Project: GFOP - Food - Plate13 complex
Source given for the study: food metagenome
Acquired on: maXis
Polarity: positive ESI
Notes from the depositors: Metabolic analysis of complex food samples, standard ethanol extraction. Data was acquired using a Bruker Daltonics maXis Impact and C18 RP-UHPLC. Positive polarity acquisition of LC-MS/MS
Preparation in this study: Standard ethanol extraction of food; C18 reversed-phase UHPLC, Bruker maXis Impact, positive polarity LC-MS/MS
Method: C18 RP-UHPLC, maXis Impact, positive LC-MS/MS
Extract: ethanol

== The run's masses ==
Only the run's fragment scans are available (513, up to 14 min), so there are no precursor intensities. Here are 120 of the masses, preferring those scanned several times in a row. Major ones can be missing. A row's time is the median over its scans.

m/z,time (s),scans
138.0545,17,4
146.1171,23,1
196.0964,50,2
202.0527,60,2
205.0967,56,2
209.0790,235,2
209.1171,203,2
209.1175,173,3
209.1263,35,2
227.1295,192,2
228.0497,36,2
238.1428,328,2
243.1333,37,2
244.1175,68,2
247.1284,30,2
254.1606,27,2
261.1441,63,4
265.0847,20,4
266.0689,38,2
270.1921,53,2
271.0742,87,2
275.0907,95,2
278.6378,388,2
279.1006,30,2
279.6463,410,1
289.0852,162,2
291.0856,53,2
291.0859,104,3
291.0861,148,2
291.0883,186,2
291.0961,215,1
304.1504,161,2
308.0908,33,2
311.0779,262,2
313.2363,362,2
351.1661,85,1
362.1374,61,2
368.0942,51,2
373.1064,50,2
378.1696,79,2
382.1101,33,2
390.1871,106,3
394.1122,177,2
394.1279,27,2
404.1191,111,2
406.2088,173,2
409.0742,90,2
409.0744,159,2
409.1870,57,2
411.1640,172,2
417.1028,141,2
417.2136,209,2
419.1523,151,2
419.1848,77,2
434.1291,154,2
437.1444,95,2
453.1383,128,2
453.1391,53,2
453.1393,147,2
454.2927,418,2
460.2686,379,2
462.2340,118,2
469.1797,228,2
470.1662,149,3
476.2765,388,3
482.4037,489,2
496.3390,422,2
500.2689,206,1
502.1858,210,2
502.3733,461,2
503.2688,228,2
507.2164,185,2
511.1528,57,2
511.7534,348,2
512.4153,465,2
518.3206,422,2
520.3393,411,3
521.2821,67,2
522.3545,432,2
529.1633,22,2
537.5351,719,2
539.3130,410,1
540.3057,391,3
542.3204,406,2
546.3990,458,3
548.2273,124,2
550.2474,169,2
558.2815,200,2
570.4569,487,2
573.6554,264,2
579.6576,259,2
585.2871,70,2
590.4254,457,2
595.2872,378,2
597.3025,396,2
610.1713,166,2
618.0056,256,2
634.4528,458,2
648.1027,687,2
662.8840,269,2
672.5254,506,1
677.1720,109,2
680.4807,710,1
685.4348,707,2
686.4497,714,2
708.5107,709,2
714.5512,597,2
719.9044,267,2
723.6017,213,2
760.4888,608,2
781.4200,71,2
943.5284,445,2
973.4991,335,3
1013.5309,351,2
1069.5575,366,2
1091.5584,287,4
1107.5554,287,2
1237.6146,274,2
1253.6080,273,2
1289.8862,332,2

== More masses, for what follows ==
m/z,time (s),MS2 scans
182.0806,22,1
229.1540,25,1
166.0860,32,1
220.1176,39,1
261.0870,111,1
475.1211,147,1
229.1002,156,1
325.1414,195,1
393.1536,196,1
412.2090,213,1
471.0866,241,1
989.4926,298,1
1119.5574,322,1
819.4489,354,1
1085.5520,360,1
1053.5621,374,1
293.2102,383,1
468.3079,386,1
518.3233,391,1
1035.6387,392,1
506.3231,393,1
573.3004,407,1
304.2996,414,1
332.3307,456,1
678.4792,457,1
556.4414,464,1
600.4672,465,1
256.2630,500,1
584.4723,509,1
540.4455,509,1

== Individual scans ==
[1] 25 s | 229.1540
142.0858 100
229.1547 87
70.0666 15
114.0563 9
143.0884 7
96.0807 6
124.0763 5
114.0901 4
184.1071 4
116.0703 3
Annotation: Tentatively Tmap, CC(C(=O)N1CCCC1C(=O)[O-])[N+](C)(C)C (C11H21N2O3, [M]+). Confidence 0.67.
Fragment ions: 229.1547: C11H21N2O3+ (precursor); 142.0858: C7H12NO2+ loss of C4H9NO; 124.0763: C7H10NO+ loss of C4H11NO2; 114.0901: C6H12NO+ loss of C5H9NO2; 96.0807: C6H10N+ loss of C5H11NO3
Possible structures (probability): Tmap, CC(C(=O)N1CCCC1C(=O)[O-])[N+](C)(C)C as [M]+ 67%; C[N+](C)(C)CCC(=O)N1CCCC1C(=O)O as [M]+ (in silico) 3%; other 30%

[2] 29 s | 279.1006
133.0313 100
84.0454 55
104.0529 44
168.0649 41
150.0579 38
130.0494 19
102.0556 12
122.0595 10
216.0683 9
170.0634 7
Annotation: Level 3: C10H18N2O5S | [M+H]+ | gamma-Glutamylmethionine or isomer | CSCCC(NC(=O)CCC(N)C(=O)O)C(=O)O. Belongs to Organic acids and derivatives > Carboxylic acids and derivatives.
Fragment ions: 216.0683: C9H14NO3S+ loss of CH5NO2; 170.0634: C8H12NOS+ loss of C2H7NO4; 168.0649: C8H10NO3+; 150.0579: C5H12NO2S+ loss of C5H7NO3; 133.0313: C5H9O2S+ loss of C5H10N2O3; 130.0494: C5H8NO3+ loss of C5H11NO2S; 122.0595: C7H8NO+; 104.0529: C4H10NS+ loss of C6H9NO5; 102.0556: C4H8NO2+ loss of C6H11NO3S; 84.0454: C4H6NO+ loss of C6H13NO4S

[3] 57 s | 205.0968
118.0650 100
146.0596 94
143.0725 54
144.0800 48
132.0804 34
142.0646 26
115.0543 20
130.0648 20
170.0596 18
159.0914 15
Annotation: C11H12N2O2, seen as [M+H]+. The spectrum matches Tryptophan, c1(CC(N)C(=O)O)c[nH]c2ccccc12 (MSI level 2). Class: Organoheterocyclic compounds / Indoles and derivatives.
Fragment ions: 170.0596: C11H8NO+ loss of H2O + NH3; 159.0914: C10H11N2+ tryptophan immonium; 146.0596: C9H8NO+ loss of C2H5NO; 144.0800: C10H10N+ loss of CH3NO2; 143.0725: C10H9N+•; 142.0646: C10H8N+ loss of CH5NO2; 132.0804: C9H10N+ (*Cc1c[nH]c2ccccc12); 130.0648: C9H8N+ indolylmethyl (quinolinium); 118.0650: C8H8N+ (*c1c[nH]c2ccccc12); 115.0543: C9H7+ loss of C2H6N2O2

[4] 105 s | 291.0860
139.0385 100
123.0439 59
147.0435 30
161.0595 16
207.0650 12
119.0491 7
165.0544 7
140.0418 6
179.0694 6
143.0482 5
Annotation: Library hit: epicatechin; C15H14O6; [M+H]+; Oc1cc(O)c2c(c1)OC(c1ccc(O)c(O)c1)C(O)C2. The isomer 3`,4,4`,5,7-Pentahydroxyflavan (Oc1cc(O)c2c(c1)OC(c1ccc(O)c(O)c1)CC2O) fits about as well. (Phenylpropanoids and polyketides > Flavonoids).
Fragment ions: 207.0650: C11H11O4+ loss of C4H4O2; 179.0694: C10H11O3+ loss of C5H4O3; 165.0544: C9H9O3+ loss of C6H6O3; 161.0595: C10H9O2+ loss of C5H6O4; 147.0435: C9H7O2+ loss of C6H8O4; 143.0482: C10H7O+ loss of C5H8O5; 139.0385: C7H7O3+ loss of C8H8O3; 123.0439: C7H7O2+ loss of C8H8O4; 119.0491: C8H7O+ loss of C7H8O5

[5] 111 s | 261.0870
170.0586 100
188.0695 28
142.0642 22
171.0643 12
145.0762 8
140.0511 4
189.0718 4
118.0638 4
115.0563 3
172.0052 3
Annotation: Tentatively O=C(O)C1Cc2c([nH]c3ccccc23)C(C(=O)O)N1 (C13H12N2O4, [M+H]+). Confidence 0.59.
Fragment ions: 188.0695: C11H10NO2+ loss of C2H3NO2; 170.0586: C11H8NO+ loss of C2H5NO3; 145.0762: C9H9N2+ loss of C4H4O4; 142.0642: C10H8N+ loss of C3H5NO4
Possible structures for C13H12N2O4 [M+H]+ (probability): O=C(O)C1Cc2c([nH]c3ccccc23)C(C(=O)O)N1 59%; other 41%

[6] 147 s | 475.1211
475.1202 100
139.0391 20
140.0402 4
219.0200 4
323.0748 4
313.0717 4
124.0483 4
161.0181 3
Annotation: Likely Catechin 3-O-glucose, OCC1OC(OC2Cc3c(O)cc(O)cc3OC2c2ccc(O)c(O)c2)C(O)C(O)C1O or a close isomer (C21H24O11, [M+Na]+). Confidence 0.79.
Fragment ions: 475.1202: C21H24NaO11+ (precursor); 139.0391: C7H7O3+

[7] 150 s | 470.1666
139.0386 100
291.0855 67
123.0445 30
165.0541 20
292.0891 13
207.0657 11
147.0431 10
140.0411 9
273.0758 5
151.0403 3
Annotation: Elutes with scan 6, and together they fit one molecule, C21H24O11, as [M+Na]+ there and [M+NH4]+ here. Without that clue: [M+NH4]+ of C21H24O11; a weak lead is Catechin 7-O-glucopyranoside, OCC1OC(Oc2cc(O)c3c(c2)OC(c2ccc(O)c(O)c2)C(O)C3)C(O)C(O)C1O or something close to it. Confidence 0.53. Likely class: Flavonoids.
Fragment ions: 291.0855: C15H15O6+ loss of C6H13NO5; 273.0758: C15H13O5+ loss of C6H15NO6; 207.0657: C11H11O4+; 165.0541: C9H9O3+; 147.0431: C9H7O2+; 139.0386: C7H7O3+; 123.0445: C7H7O2+
Possible structures for C21H24O11 [M+NH4]+ (probability): Catechin 7-O-glucopyranoside, OCC1OC(Oc2cc(O)c3c(c2)OC(c2ccc(O)c(O)c2)C(O)C3)C(O)C(O)C1O 38%; Catechin 3-O-glucose, OCC1OC(OC2Cc3c(O)cc(O)cc3OC2c2ccc(O)c(O)c2)C(O)C(O)C1O 11%; Catechin-5-O-glucoside, OCC1OC(Oc2cc(O)cc3c2CC(O)C(c2ccc(O)c(O)c2)O3)C(O)C(O)C1O 10%; Catechin 3'-glucoside, OCC1OC(Oc2cc(C3Oc4cc(O)cc(O)c4CC3O)ccc2O)C(O)C(O)C1O 4%; Catechin 4'-O-glucopyranoside, OCC1OC(Oc2ccc(C3Oc4cc(O)cc(O)c4CC3O)cc2O)C(O)C(O)C1O 4%; other 33%

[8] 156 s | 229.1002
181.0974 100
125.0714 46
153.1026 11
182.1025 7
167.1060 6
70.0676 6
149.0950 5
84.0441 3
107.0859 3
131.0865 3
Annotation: [M+H]+ of C10H16N2O2S; a weak lead is cyclo(methionylpropyl), CSCCC1NC(=O)C2CCCN2C1=O or something close to it. Confidence 0.60.
Fragment ions: 181.0974: C9H13N2O2+ loss of CH4S; 167.1060: C10H15O2+ loss of H2N2S; 153.1026: C8H13N2O+ loss of C2H4OS; 149.0950: C10H13O+ loss of H4N2OS; 125.0714: C6H9N2O+ loss of C4H8OS

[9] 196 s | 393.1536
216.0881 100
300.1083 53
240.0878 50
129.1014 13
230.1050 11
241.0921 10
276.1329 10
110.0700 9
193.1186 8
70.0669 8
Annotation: Tentatively COC(=O)NC(C(=O)OC)C(O)Cc1c(C)nc2n(C)c3nc[nH]c3c(=O)n12 (C16H20N6O6, [M+H]+). Confidence 0.62.
Fragment ions: 300.1083: C14H14N5O3+ loss of C2H7NO3; 276.1329: C14H18N3O3+ loss of C2H3N3O3; 230.1050: C13H14N2O2+•; 216.0881: C10H10N5O+ loss of C6H11NO5; 129.1014: C6H13N2O+; 110.0700: C5H8N3+
Possible structures for C16H20N6O6 [M+H]+ (probability): COC(=O)NC(C(=O)OC)C(O)Cc1c(C)nc2n(C)c3nc[nH]c3c(=O)n12 62%; COC(=O)NC(CC(O)c1c(C)nc2n(C)c3nc[nH]c3c(=O)n12)C(=O)OC (in silico) 3%; other 35%

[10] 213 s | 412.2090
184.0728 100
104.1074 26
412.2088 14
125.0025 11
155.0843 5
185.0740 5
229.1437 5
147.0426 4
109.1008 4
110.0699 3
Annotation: A weak lead: LPC 9:1;O, C17H34NO8P, [M+H]+. Confidence 0.51.
Fragment ions: 412.2088: C17H35NO8P+ (precursor); 229.1437: C12H21O4+ loss of C5H14NO4P; 184.0728: C5H15NO4P+; 155.0843: C12H11+; 104.1074: C5H14NO+

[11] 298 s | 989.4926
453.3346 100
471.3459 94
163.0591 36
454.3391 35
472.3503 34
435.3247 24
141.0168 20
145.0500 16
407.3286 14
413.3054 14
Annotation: [M+H]+ of C48H76O21; a weak lead is CC1(C)CCC2(C(=O)OC3OC(CO)C(O)C(O)C3O)CCC3(C)C(=CCC4C5(C)CC(O)C(OC6OC(C(=O)O)C(O)C(O)C6OC6OC(CO)C(O)C(O)C6O)C(C)(CO)C5CCC43C)C2C1 or something close to it. Confidence 0.52.
Fragment ions: 471.3459: C30H47O4+; 453.3346: C30H45O3+; 435.3247: C30H43O2+; 413.3054: C27H41O3+; 407.3286: C29H43O+; 163.0591: C6H11O5+; 145.0500: C6H9O4+

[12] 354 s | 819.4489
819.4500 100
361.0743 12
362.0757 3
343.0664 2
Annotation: [M+Na]+ of C42H68O14; a weak lead is Soyasaponin III, CC1(C)CC(O)C2(C)CCC3(C)C(=CCC4C5(C)CCC(OC6OC(C(=O)O)C(O)C(O)C6OC6OC(CO)C(O)C(O)C6O)C(C)(CO)C5CCC43C)C2C1 or something close to it. Confidence 0.58. Likely class: Prenol lipids.
Fragment ions: 819.4500: C42H68NaO14+ (precursor); 343.0664: C14H15O10+

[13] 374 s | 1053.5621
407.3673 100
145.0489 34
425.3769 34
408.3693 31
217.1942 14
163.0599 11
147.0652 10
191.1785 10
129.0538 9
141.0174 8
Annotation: [M+H-2H2O]+ of C54H88O22; a weak lead is CC1OC(OC2C(OC3C(OC4CCC5(C)C(CCC6(C)C5CC=C5C7CC(C)(C)CC(O)C7(C)CCC56C)C4(C)C)OC(C(=O)O)C(O)C3O)OC(CO)C(O)C2OC2OC(CO)C(O)C(O)C2O)C(O)C(O)C1O or something close to it. Confidence 0.51.
Fragment ions: 425.3769: C30H49O+; 407.3673: C30H47+; 217.1942: C16H25+; 191.1785: C14H23+; 163.0599: C6H11O5+; 147.0652: C6H11O4+; 145.0489: C6H9O4+; 141.0174: C6H5O4+; 129.0538: C6H9O3+
Possible structures for C54H88O22 [M+H-2H2O]+ (probability): CC1OC(OC2C(OC3C(OC4CCC5(C)C(CCC6(C)C5CC=C5C7CC(C)(C)CC(O)C7(C)CCC56C)C4(C)C)OC(C(=O)O)C(O)C3O)OC(CO)C(O)C2OC2OC(CO)C(O)C(O)C2O)C(O)C(O)C1O 8%; CC1OC(OC2C(OC3C(OC4CCC5(C)C(CCC6(C)C5CC=C5C7CC(C)(C)CC(OC8OC(CO)C(O)C(O)C8O)C7(C)CCC56C)C4(C)C)OC(C(=O)O)C(O)C3O)OC(CO)C(O)C2O)C(O)C(O)C1O 5%; other 87%

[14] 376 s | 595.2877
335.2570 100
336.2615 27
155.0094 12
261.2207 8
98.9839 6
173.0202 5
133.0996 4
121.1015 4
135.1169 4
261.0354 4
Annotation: Likely the lipid LPI 18:3 (C27H47O12P, [M+H]+). Confidence 0.78.
Fragment ions: 335.2570: C21H35O3+; 261.2207: C18H29O+; 261.0354: C6H14O9P+; 173.0202: C3H10O6P+; 155.0094: C3H8O5P+; 135.1169: C10H15+; 121.1015: C9H13+; 98.9839: H4O4P+

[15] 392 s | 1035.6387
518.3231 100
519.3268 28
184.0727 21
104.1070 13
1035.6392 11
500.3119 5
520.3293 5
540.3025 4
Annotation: Likely the lipid LPC 18:3 (C26H48NO7P, [2M+H]+). Another ion of the same compound would help confirm this. Confidence 0.82.
Fragment ions: 1035.6392: C52H97N2O14P2+ (precursor); 184.0727: C5H15NO4P+; 104.1070: C5H14NO+

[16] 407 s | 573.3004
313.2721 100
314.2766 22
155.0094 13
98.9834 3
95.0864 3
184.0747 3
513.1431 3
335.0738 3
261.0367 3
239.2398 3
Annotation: Likely the lipid LPI 16:0 (C25H49O12P, [M+H]+). Confidence 0.90.
Fragment ions: 313.2721: C19H37O3+; 155.0094: C3H8O5P+

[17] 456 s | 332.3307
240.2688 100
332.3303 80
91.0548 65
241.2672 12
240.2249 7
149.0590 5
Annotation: [M]+ of C23H42N: Benzyl-dimethyl-tetradecylammonium, CCCCCCCCCCCCCC[N+](C)(C)Cc1ccccc1, or an isomer much like it. Confidence 0.97. Likely class: Benzene and substituted derivatives.
Fragment ions: 332.3303: C23H42N+ (precursor); 240.2688: C16H34N+ loss of C7H8; 91.0548: C7H7+

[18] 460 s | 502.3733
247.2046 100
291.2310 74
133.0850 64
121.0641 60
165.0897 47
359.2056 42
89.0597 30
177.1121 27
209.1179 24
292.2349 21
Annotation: [M+NH4]+ of C27H48O7; a weak lead is CCCCCCCCCc1ccc(OCCOCCOCCOCCOCCOCCO)cc1 or something close to it. Confidence 0.51. Likely class: Benzene and substituted derivatives.
Fragment ions: 359.2056: C18H31O7+ loss of C9H21N; 247.2046: C17H27O+; 209.1179: C12H17O3+; 165.0897: C10H13O2+; 121.0641: C8H9O+
Possible structures for C27H48O7 [M+NH4]+ (probability): CCCCCCCCCc1ccc(OCCOCCOCCOCCOCCOCCO)cc1 37%; CCCCCCC(C)(C)c1ccc(OCCOCCOCCOCCOCCOCCO)cc1 29%; CCC(C)CCC(CC)c1ccc(OCCOCCOCCOCCOCCOCCO)cc1 4%; other 30%

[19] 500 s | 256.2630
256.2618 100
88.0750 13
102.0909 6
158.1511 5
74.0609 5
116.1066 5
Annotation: [M+H]+ of C16H33NO; a weak lead is Palmitamide, CCCCCCCCCCCCCCCC(N)=O or something close to it. Confidence 0.53.
Fragment ions: 256.2618: C16H34NO+ (precursor); 116.1066: C6H14NO+ loss of C10H20; 102.0909: C5H12NO+ loss of C11H22; 88.0750: C4H10NO+ loss of C12H24; 74.0609: C3H8NO+ loss of C13H26

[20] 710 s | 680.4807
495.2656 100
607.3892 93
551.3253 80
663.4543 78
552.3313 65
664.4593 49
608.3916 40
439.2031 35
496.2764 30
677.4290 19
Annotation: Likely Tris(2,4-di-tert-butylphenyl)phosphate, CC(C)(C)c1ccc(OP(=O)(Oc2ccc(C(C)(C)C)cc2C(C)(C)C)Oc2ccc(C(C)(C)C)cc2C(C)(C)C)c(C(C)(C)C)c1 (C42H63O4P, [M+NH4]+). Confidence 0.82. Likely class: Organic phosphoric acids and derivatives.
Fragment ions: 664.4593: C42H65O4P+•; 663.4543: C42H64O4P+ loss of NH3; 607.3892: C38H56O4P+ loss of C4H11N; 551.3253: C34H48O4P+ loss of C8H19N; 496.2764: C30H41O4P+•; 495.2656: C30H40O4P+ loss of C12H27N; 439.2031: C26H32O4P+
Possible structures for C42H63O4P [M+NH4]+ (probability): Tris(2,4-di-tert-butylphenyl)phosphate, CC(C)(C)c1ccc(OP(=O)(Oc2ccc(C(C)(C)C)cc2C(C)(C)C)Oc2ccc(C(C)(C)C)cc2C(C)(C)C)c(C(C)(C)C)c1 82%; other 18%

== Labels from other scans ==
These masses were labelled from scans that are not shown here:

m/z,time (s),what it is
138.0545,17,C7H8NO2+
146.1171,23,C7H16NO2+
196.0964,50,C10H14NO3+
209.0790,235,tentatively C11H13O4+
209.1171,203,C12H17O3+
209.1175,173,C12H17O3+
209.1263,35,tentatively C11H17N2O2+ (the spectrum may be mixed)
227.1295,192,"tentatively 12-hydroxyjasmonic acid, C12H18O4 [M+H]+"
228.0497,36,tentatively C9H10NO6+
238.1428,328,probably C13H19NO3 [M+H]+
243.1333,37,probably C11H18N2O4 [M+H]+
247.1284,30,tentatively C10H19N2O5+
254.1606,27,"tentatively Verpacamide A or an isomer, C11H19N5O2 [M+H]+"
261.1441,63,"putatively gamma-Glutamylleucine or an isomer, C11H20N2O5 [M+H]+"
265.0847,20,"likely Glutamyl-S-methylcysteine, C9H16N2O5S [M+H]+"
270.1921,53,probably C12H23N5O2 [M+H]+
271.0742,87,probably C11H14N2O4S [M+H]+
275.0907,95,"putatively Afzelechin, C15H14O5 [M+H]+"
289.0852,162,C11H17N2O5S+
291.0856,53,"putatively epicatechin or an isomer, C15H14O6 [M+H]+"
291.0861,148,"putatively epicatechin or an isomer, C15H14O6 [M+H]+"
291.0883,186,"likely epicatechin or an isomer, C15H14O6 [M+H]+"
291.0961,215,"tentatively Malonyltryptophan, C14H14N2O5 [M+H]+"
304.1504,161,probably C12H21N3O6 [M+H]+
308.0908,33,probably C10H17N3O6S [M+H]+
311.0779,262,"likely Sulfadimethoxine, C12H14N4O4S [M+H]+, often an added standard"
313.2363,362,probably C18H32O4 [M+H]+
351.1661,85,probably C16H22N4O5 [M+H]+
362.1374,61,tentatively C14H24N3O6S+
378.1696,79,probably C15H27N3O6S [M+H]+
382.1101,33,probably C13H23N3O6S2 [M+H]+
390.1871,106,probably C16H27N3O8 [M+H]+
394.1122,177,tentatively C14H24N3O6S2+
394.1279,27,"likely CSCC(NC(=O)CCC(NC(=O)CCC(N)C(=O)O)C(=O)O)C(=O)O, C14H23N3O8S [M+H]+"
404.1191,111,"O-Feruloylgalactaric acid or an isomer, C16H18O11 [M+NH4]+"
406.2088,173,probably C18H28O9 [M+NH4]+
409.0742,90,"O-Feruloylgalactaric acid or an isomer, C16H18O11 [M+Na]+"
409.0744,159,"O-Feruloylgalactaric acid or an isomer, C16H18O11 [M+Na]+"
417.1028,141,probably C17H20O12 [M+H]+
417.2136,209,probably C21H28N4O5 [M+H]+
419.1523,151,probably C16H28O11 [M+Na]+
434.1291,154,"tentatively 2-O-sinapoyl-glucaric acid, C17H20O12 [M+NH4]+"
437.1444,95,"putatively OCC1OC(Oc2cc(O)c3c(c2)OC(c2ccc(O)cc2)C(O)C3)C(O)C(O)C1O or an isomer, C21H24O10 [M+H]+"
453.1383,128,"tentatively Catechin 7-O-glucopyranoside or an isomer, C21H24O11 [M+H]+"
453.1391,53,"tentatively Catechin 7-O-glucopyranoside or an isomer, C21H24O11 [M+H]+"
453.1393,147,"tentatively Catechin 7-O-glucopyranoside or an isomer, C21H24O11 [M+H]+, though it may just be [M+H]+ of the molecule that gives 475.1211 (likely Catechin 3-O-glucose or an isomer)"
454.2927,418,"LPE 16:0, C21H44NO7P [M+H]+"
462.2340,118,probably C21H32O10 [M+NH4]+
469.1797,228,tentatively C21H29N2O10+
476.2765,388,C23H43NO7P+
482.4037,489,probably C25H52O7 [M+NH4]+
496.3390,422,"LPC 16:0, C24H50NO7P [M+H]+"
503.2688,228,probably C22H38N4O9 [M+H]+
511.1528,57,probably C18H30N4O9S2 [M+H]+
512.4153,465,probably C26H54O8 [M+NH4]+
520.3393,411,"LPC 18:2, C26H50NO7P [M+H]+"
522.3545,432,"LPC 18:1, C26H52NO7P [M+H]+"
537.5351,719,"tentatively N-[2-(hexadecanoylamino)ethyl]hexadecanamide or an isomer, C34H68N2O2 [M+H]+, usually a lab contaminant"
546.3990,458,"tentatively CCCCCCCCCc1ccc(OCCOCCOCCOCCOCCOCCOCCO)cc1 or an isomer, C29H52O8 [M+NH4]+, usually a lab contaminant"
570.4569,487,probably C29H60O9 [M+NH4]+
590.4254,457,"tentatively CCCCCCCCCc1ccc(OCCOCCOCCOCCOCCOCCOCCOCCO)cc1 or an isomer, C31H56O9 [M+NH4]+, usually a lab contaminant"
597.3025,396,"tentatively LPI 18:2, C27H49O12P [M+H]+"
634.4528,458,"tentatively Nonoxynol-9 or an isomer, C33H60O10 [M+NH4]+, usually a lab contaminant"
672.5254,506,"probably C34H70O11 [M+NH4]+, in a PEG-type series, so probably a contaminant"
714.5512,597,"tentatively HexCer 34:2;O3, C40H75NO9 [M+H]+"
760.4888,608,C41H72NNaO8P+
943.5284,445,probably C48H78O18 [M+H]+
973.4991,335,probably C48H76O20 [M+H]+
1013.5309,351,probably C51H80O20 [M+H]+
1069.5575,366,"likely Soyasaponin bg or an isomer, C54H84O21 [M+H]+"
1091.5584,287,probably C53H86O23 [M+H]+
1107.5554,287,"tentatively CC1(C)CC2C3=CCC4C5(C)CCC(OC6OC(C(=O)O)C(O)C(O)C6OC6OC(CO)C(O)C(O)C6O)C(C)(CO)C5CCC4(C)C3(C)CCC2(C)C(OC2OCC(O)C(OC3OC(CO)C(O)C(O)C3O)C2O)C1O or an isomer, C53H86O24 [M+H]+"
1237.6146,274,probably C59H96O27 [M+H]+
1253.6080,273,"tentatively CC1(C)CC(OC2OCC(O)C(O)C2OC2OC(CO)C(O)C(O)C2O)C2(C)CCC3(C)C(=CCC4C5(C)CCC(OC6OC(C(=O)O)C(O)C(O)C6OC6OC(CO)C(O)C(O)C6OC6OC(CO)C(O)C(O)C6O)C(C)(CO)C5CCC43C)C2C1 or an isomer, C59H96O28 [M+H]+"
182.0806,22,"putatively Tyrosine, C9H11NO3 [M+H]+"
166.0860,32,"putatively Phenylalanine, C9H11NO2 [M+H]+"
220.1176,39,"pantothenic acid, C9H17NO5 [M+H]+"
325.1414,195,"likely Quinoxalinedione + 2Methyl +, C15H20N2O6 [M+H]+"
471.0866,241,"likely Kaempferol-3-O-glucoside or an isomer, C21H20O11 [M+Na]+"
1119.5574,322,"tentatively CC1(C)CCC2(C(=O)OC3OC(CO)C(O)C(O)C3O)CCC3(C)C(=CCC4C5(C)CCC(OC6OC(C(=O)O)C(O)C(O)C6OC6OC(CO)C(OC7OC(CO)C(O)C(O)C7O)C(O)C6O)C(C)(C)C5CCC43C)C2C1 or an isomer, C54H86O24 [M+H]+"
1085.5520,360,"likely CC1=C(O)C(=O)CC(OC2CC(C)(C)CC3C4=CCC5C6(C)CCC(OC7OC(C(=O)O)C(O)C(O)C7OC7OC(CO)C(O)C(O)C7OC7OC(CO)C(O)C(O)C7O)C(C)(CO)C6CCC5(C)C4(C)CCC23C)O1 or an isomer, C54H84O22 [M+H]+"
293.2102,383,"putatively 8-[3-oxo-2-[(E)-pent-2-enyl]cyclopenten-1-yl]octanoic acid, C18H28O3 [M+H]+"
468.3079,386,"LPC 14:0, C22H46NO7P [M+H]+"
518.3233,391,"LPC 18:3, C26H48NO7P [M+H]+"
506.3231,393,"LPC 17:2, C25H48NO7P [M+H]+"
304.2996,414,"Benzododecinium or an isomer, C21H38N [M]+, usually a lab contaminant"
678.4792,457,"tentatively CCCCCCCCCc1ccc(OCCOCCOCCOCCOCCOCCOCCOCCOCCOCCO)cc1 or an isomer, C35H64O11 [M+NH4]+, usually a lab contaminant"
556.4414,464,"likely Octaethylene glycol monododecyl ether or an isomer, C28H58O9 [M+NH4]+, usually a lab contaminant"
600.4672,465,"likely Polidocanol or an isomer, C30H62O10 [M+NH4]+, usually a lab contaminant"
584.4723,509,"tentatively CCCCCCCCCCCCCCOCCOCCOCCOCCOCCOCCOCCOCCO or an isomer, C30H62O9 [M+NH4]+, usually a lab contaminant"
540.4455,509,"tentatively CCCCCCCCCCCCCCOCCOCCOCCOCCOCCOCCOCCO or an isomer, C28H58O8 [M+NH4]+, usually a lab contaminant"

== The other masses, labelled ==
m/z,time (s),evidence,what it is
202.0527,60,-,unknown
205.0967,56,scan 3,"putatively Tryptophan, C11H12N2O2 [M+H]+"
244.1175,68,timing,probably [M+H-NH3]+ of the molecule that gives 261.1441 (putatively gamma-Glutamylleucine or an isomer)
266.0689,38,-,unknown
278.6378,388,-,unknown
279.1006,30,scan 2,"tentatively gamma-Glutamylmethionine or an isomer, C10H18N2O5S [M+H]+"
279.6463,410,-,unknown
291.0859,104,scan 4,"putatively epicatechin or an isomer, C15H14O6 [M+H]+"
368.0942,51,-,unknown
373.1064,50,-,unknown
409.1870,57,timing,probably [2M+H]+ of the molecule that gives 205.0967 (putatively Tryptophan)
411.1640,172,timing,probably [M+Na]+ of the molecule that gives 406.2088 (C18H28O9)
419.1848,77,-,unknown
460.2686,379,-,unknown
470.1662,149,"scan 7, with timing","tentatively Catechin 7-O-glucopyranoside or an isomer, C21H24O11 [M+NH4]+, though it may just be [M+NH4]+ of the molecule that gives 475.1211 (likely Catechin 3-O-glucose or an isomer)"
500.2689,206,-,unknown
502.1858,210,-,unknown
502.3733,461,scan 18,"tentatively CCCCCCCCCc1ccc(OCCOCCOCCOCCOCCOCCO)cc1 or an isomer, C27H48O7 [M+NH4]+, usually a lab contaminant"
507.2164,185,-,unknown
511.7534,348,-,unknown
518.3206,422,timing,probably [M+Na]+ of the molecule that gives 496.3390 (LPC 16:0)
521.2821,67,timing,probably [2M+H]+ of the molecule that gives 261.1441 (putatively gamma-Glutamylleucine or an isomer)
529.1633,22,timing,probably [2M+H]+ of the molecule that gives 265.0847 (likely Glutamyl-S-methylcysteine)
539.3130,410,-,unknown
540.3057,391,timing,probably [M+Na]+ of the molecule that gives 518.3233 (LPC 18:3)
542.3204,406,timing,probably [M+Na]+ of the molecule that gives 520.3393 (LPC 18:2)
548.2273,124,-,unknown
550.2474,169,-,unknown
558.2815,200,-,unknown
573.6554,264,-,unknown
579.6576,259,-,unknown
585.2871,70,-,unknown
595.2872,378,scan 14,"likely LPI 18:3, C27H47O12P [M+H]+"
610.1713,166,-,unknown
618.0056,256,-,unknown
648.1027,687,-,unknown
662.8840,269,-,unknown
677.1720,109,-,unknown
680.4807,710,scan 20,"likely Tris(2,4-di-tert-butylphenyl)phosphate, C42H63O4P [M+NH4]+, usually a lab contaminant"
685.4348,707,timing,"probably [M+Na]+ of the molecule that gives 680.4807 (likely Tris(2,4-di-tert-butylphenyl)phosphate), usually a lab contaminant"
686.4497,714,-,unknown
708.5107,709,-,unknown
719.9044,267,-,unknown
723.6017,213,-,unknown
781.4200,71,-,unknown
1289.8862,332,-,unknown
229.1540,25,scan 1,"tentatively Tmap, C11H21N2O3 [M]+"
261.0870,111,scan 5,"tentatively O=C(O)C1Cc2c([nH]c3ccccc23)C(C(=O)O)N1, C13H12N2O4 [M+H]+"
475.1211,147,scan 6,"likely Catechin 3-O-glucose or an isomer, C21H24O11 [M+Na]+"
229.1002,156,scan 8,"tentatively cyclo(methionylpropyl) or an isomer, C10H16N2O2S [M+H]+"
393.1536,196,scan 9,"tentatively COC(=O)NC(C(=O)OC)C(O)Cc1c(C)nc2n(C)c3nc[nH]c3c(=O)n12, C16H20N6O6 [M+H]+"
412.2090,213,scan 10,"tentatively LPC 9:1;O, C17H34NO8P [M+H]+"
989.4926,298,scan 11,"tentatively CC1(C)CCC2(C(=O)OC3OC(CO)C(O)C(O)C3O)CCC3(C)C(=CCC4C5(C)CC(O)C(OC6OC(C(=O)O)C(O)C(O)C6OC6OC(CO)C(O)C(O)C6O)C(C)(CO)C5CCC43C)C2C1 or an isomer, C48H76O21 [M+H]+"
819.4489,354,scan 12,"tentatively Soyasaponin III or an isomer, C42H68O14 [M+Na]+"
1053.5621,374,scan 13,"tentatively CC1OC(OC2C(OC3C(OC4CCC5(C)C(CCC6(C)C5CC=C5C7CC(C)(C)CC(O)C7(C)CCC56C)C4(C)C)OC(C(=O)O)C(O)C3O)OC(CO)C(O)C2OC2OC(CO)C(O)C(O)C2O)C(O)C(O)C1O or an isomer, C54H88O22 [M+H-2H2O]+"
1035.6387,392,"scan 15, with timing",probably [2M+H]+ of the molecule that gives 518.3233 (LPC 18:3)
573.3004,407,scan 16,"likely LPI 16:0, C25H49O12P [M+H]+"
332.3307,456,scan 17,"Benzyl-dimethyl-tetradecylammonium or an isomer, C23H42N [M]+, usually a lab contaminant"
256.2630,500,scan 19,"tentatively Palmitamide or an isomer, C16H33NO [M+H]+, usually a lab contaminant"

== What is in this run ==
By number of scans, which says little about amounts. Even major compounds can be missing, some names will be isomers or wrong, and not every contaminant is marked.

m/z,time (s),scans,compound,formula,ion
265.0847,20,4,likely Glutamyl-S-methylcysteine,C9H16N2O5S,[M+H]+
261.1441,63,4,putatively gamma-Glutamylleucine or an isomer,C11H20N2O5,[M+H]+
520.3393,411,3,LPC 18:2,C26H50NO7P,[M+H]+
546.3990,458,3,"tentatively CCCCCCCCCc1ccc(OCCOCCOCCOCCOCCOCCOCCO)cc1 or an isomer, usually a lab contaminant",C29H52O8,[M+NH4]+
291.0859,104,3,putatively epicatechin or an isomer,C15H14O6,[M+H]+
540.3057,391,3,LPC 18:3,C26H48NO7P,probably [M+Na]+
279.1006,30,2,tentatively gamma-Glutamylmethionine or an isomer,C10H18N2O5S,[M+H]+
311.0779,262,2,"likely Sulfadimethoxine, often an added standard",C12H14N4O4S,[M+H]+
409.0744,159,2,O-Feruloylgalactaric acid or an isomer,C16H18O11,[M+Na]+
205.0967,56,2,putatively Tryptophan,C11H12N2O2,[M+H]+
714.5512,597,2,tentatively HexCer 34:2;O3,C40H75NO9,[M+H]+
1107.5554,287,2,tentatively CC1(C)CC2C3=CCC4C5(C)CCC(OC6OC(C(=O)O)C(O)C(O)C6OC6OC(CO)C(O)C(O)C6O)C(C)(CO)C5CCC4(C)C3(C)CCC2(C)C(OC2OCC(O)C(OC3OC(CO)C(O)C(O)C3O)C2O)C1O or an isomer,C53H86O24,[M+H]+
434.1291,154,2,tentatively 2-O-sinapoyl-glucaric acid,C17H20O12,[M+NH4]+
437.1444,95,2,putatively OCC1OC(Oc2cc(O)c3c(c2)OC(c2ccc(O)cc2)C(O)C3)C(O)C(O)C1O or an isomer,C21H24O10,[M+H]+
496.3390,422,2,LPC 16:0,C24H50NO7P,[M+H]+
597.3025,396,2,tentatively LPI 18:2,C27H49O12P,[M+H]+
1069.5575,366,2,likely Soyasaponin bg or an isomer,C54H84O21,[M+H]+
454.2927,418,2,LPE 16:0,C21H44NO7P,[M+H]+
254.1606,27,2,tentatively Verpacamide A or an isomer,C11H19N5O2,[M+H]+
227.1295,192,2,tentatively 12-hydroxyjasmonic acid,C12H18O4,[M+H]+
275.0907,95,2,putatively Afzelechin,C15H14O5,[M+H]+
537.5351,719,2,"tentatively N-[2-(hexadecanoylamino)ethyl]hexadecanamide or an isomer, usually a lab contaminant",C34H68N2O2,[M+H]+
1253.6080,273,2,tentatively CC1(C)CC(OC2OCC(O)C(O)C2OC2OC(CO)C(O)C(O)C2O)C2(C)CCC3(C)C(=CCC4C5(C)CCC(OC6OC(C(=O)O)C(O)C(O)C6OC6OC(CO)C(O)C(O)C6OC6OC(CO)C(O)C(O)C6O)C(C)(CO)C5CCC43C)C2C1 or an isomer,C59H96O28,[M+H]+
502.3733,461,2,"tentatively CCCCCCCCCc1ccc(OCCOCCOCCOCCOCCOCCO)cc1 or an isomer, usually a lab contaminant",C27H48O7,[M+NH4]+
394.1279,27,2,likely CSCC(NC(=O)CCC(NC(=O)CCC(N)C(=O)O)C(=O)O)C(=O)O,C14H23N3O8S,[M+H]+
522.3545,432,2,LPC 18:1,C26H52NO7P,[M+H]+
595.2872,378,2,likely LPI 18:3,C27H47O12P,[M+H]+
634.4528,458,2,"tentatively Nonoxynol-9 or an isomer, usually a lab contaminant",C33H60O10,[M+NH4]+
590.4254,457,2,"tentatively CCCCCCCCCc1ccc(OCCOCCOCCOCCOCCOCCOCCOCCO)cc1 or an isomer, usually a lab contaminant",C31H56O9,[M+NH4]+
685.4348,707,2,"likely Tris(2,4-di-tert-butylphenyl)phosphate, usually a lab contaminant",C42H63O4P,probably [M+Na]+
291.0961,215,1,tentatively Malonyltryptophan,C14H14N2O5,[M+H]+
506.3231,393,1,LPC 17:2,C25H48NO7P,[M+H]+
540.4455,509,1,"tentatively CCCCCCCCCCCCCCOCCOCCOCCOCCOCCOCCOCCO or an isomer, usually a lab contaminant",C28H58O8,[M+NH4]+
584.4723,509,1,"tentatively CCCCCCCCCCCCCCOCCOCCOCCOCCOCCOCCOCCOCCO or an isomer, usually a lab contaminant",C30H62O9,[M+NH4]+
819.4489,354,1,tentatively Soyasaponin III or an isomer,C42H68O14,[M+Na]+
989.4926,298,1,tentatively CC1(C)CCC2(C(=O)OC3OC(CO)C(O)C(O)C3O)CCC3(C)C(=CCC4C5(C)CC(O)C(OC6OC(C(=O)O)C(O)C(O)C6OC6OC(CO)C(O)C(O)C6O)C(C)(CO)C5CCC43C)C2C1 or an isomer,C48H76O21,[M+H]+
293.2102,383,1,putatively 8-[3-oxo-2-[(E)-pent-2-enyl]cyclopenten-1-yl]octanoic acid,C18H28O3,[M+H]+
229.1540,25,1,tentatively Tmap,C11H21N2O3,[M]+
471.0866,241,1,likely Kaempferol-3-O-glucoside or an isomer,C21H20O11,[M+Na]+
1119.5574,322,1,tentatively CC1(C)CCC2(C(=O)OC3OC(CO)C(O)C(O)C3O)CCC3(C)C(=CCC4C5(C)CCC(OC6OC(C(=O)O)C(O)C(O)C6OC6OC(CO)C(OC7OC(CO)C(O)C(O)C7O)C(O)C6O)C(C)(C)C5CCC43C)C2C1 or an isomer,C54H86O24,[M+H]+
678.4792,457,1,"tentatively CCCCCCCCCc1ccc(OCCOCCOCCOCCOCCOCCOCCOCCOCCOCCO)cc1 or an isomer, usually a lab contaminant",C35H64O11,[M+NH4]+
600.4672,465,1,"likely Polidocanol or an isomer, usually a lab contaminant",C30H62O10,[M+NH4]+
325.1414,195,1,likely Quinoxalinedione + 2Methyl +,C15H20N2O6,[M+H]+
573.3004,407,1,likely LPI 16:0,C25H49O12P,[M+H]+
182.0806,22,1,putatively Tyrosine,C9H11NO3,[M+H]+
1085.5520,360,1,likely CC1=C(O)C(=O)CC(OC2CC(C)(C)CC3C4=CCC5C6(C)CCC(OC7OC(C(=O)O)C(O)C(O)C7OC7OC(CO)C(O)C(O)C7OC7OC(CO)C(O)C(O)C7O)C(C)(CO)C6CCC5(C)C4(C)CCC23C)O1 or an isomer,C54H84O22,[M+H]+
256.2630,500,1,"tentatively Palmitamide or an isomer, usually a lab contaminant",C16H33NO,[M+H]+
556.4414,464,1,"likely Octaethylene glycol monododecyl ether or an isomer, usually a lab contaminant",C28H58O9,[M+NH4]+
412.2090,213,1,tentatively LPC 9:1;O,C17H34NO8P,[M+H]+
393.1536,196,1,tentatively COC(=O)NC(C(=O)OC)C(O)Cc1c(C)nc2n(C)c3nc[nH]c3c(=O)n12,C16H20N6O6,[M+H]+
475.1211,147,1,likely Catechin 3-O-glucose or an isomer,C21H24O11,[M+Na]+
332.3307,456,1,"Benzyl-dimethyl-tetradecylammonium or an isomer, usually a lab contaminant",C23H42N,[M]+
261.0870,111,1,tentatively O=C(O)C1Cc2c([nH]c3ccccc23)C(C(=O)O)N1,C13H12N2O4,[M+H]+
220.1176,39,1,pantothenic acid,C9H17NO5,[M+H]+
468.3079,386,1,LPC 14:0,C22H46NO7P,[M+H]+
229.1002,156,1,tentatively cyclo(methionylpropyl) or an isomer,C10H16N2O2S,[M+H]+
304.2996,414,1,"Benzododecinium or an isomer, usually a lab contaminant",C21H38N,[M]+
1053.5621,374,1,tentatively CC1OC(OC2C(OC3C(OC4CCC5(C)C(CCC6(C)C5CC=C5C7CC(C)(C)CC(O)C7(C)CCC56C)C4(C)C)OC(C(=O)O)C(O)C3O)OC(CO)C(O)C2OC2OC(CO)C(O)C(O)C2O)C(O)C(O)C1O or an isomer,C54H88O22,[M+H-2H2O]+
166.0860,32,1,putatively Phenylalanine,C9H11NO2,[M+H]+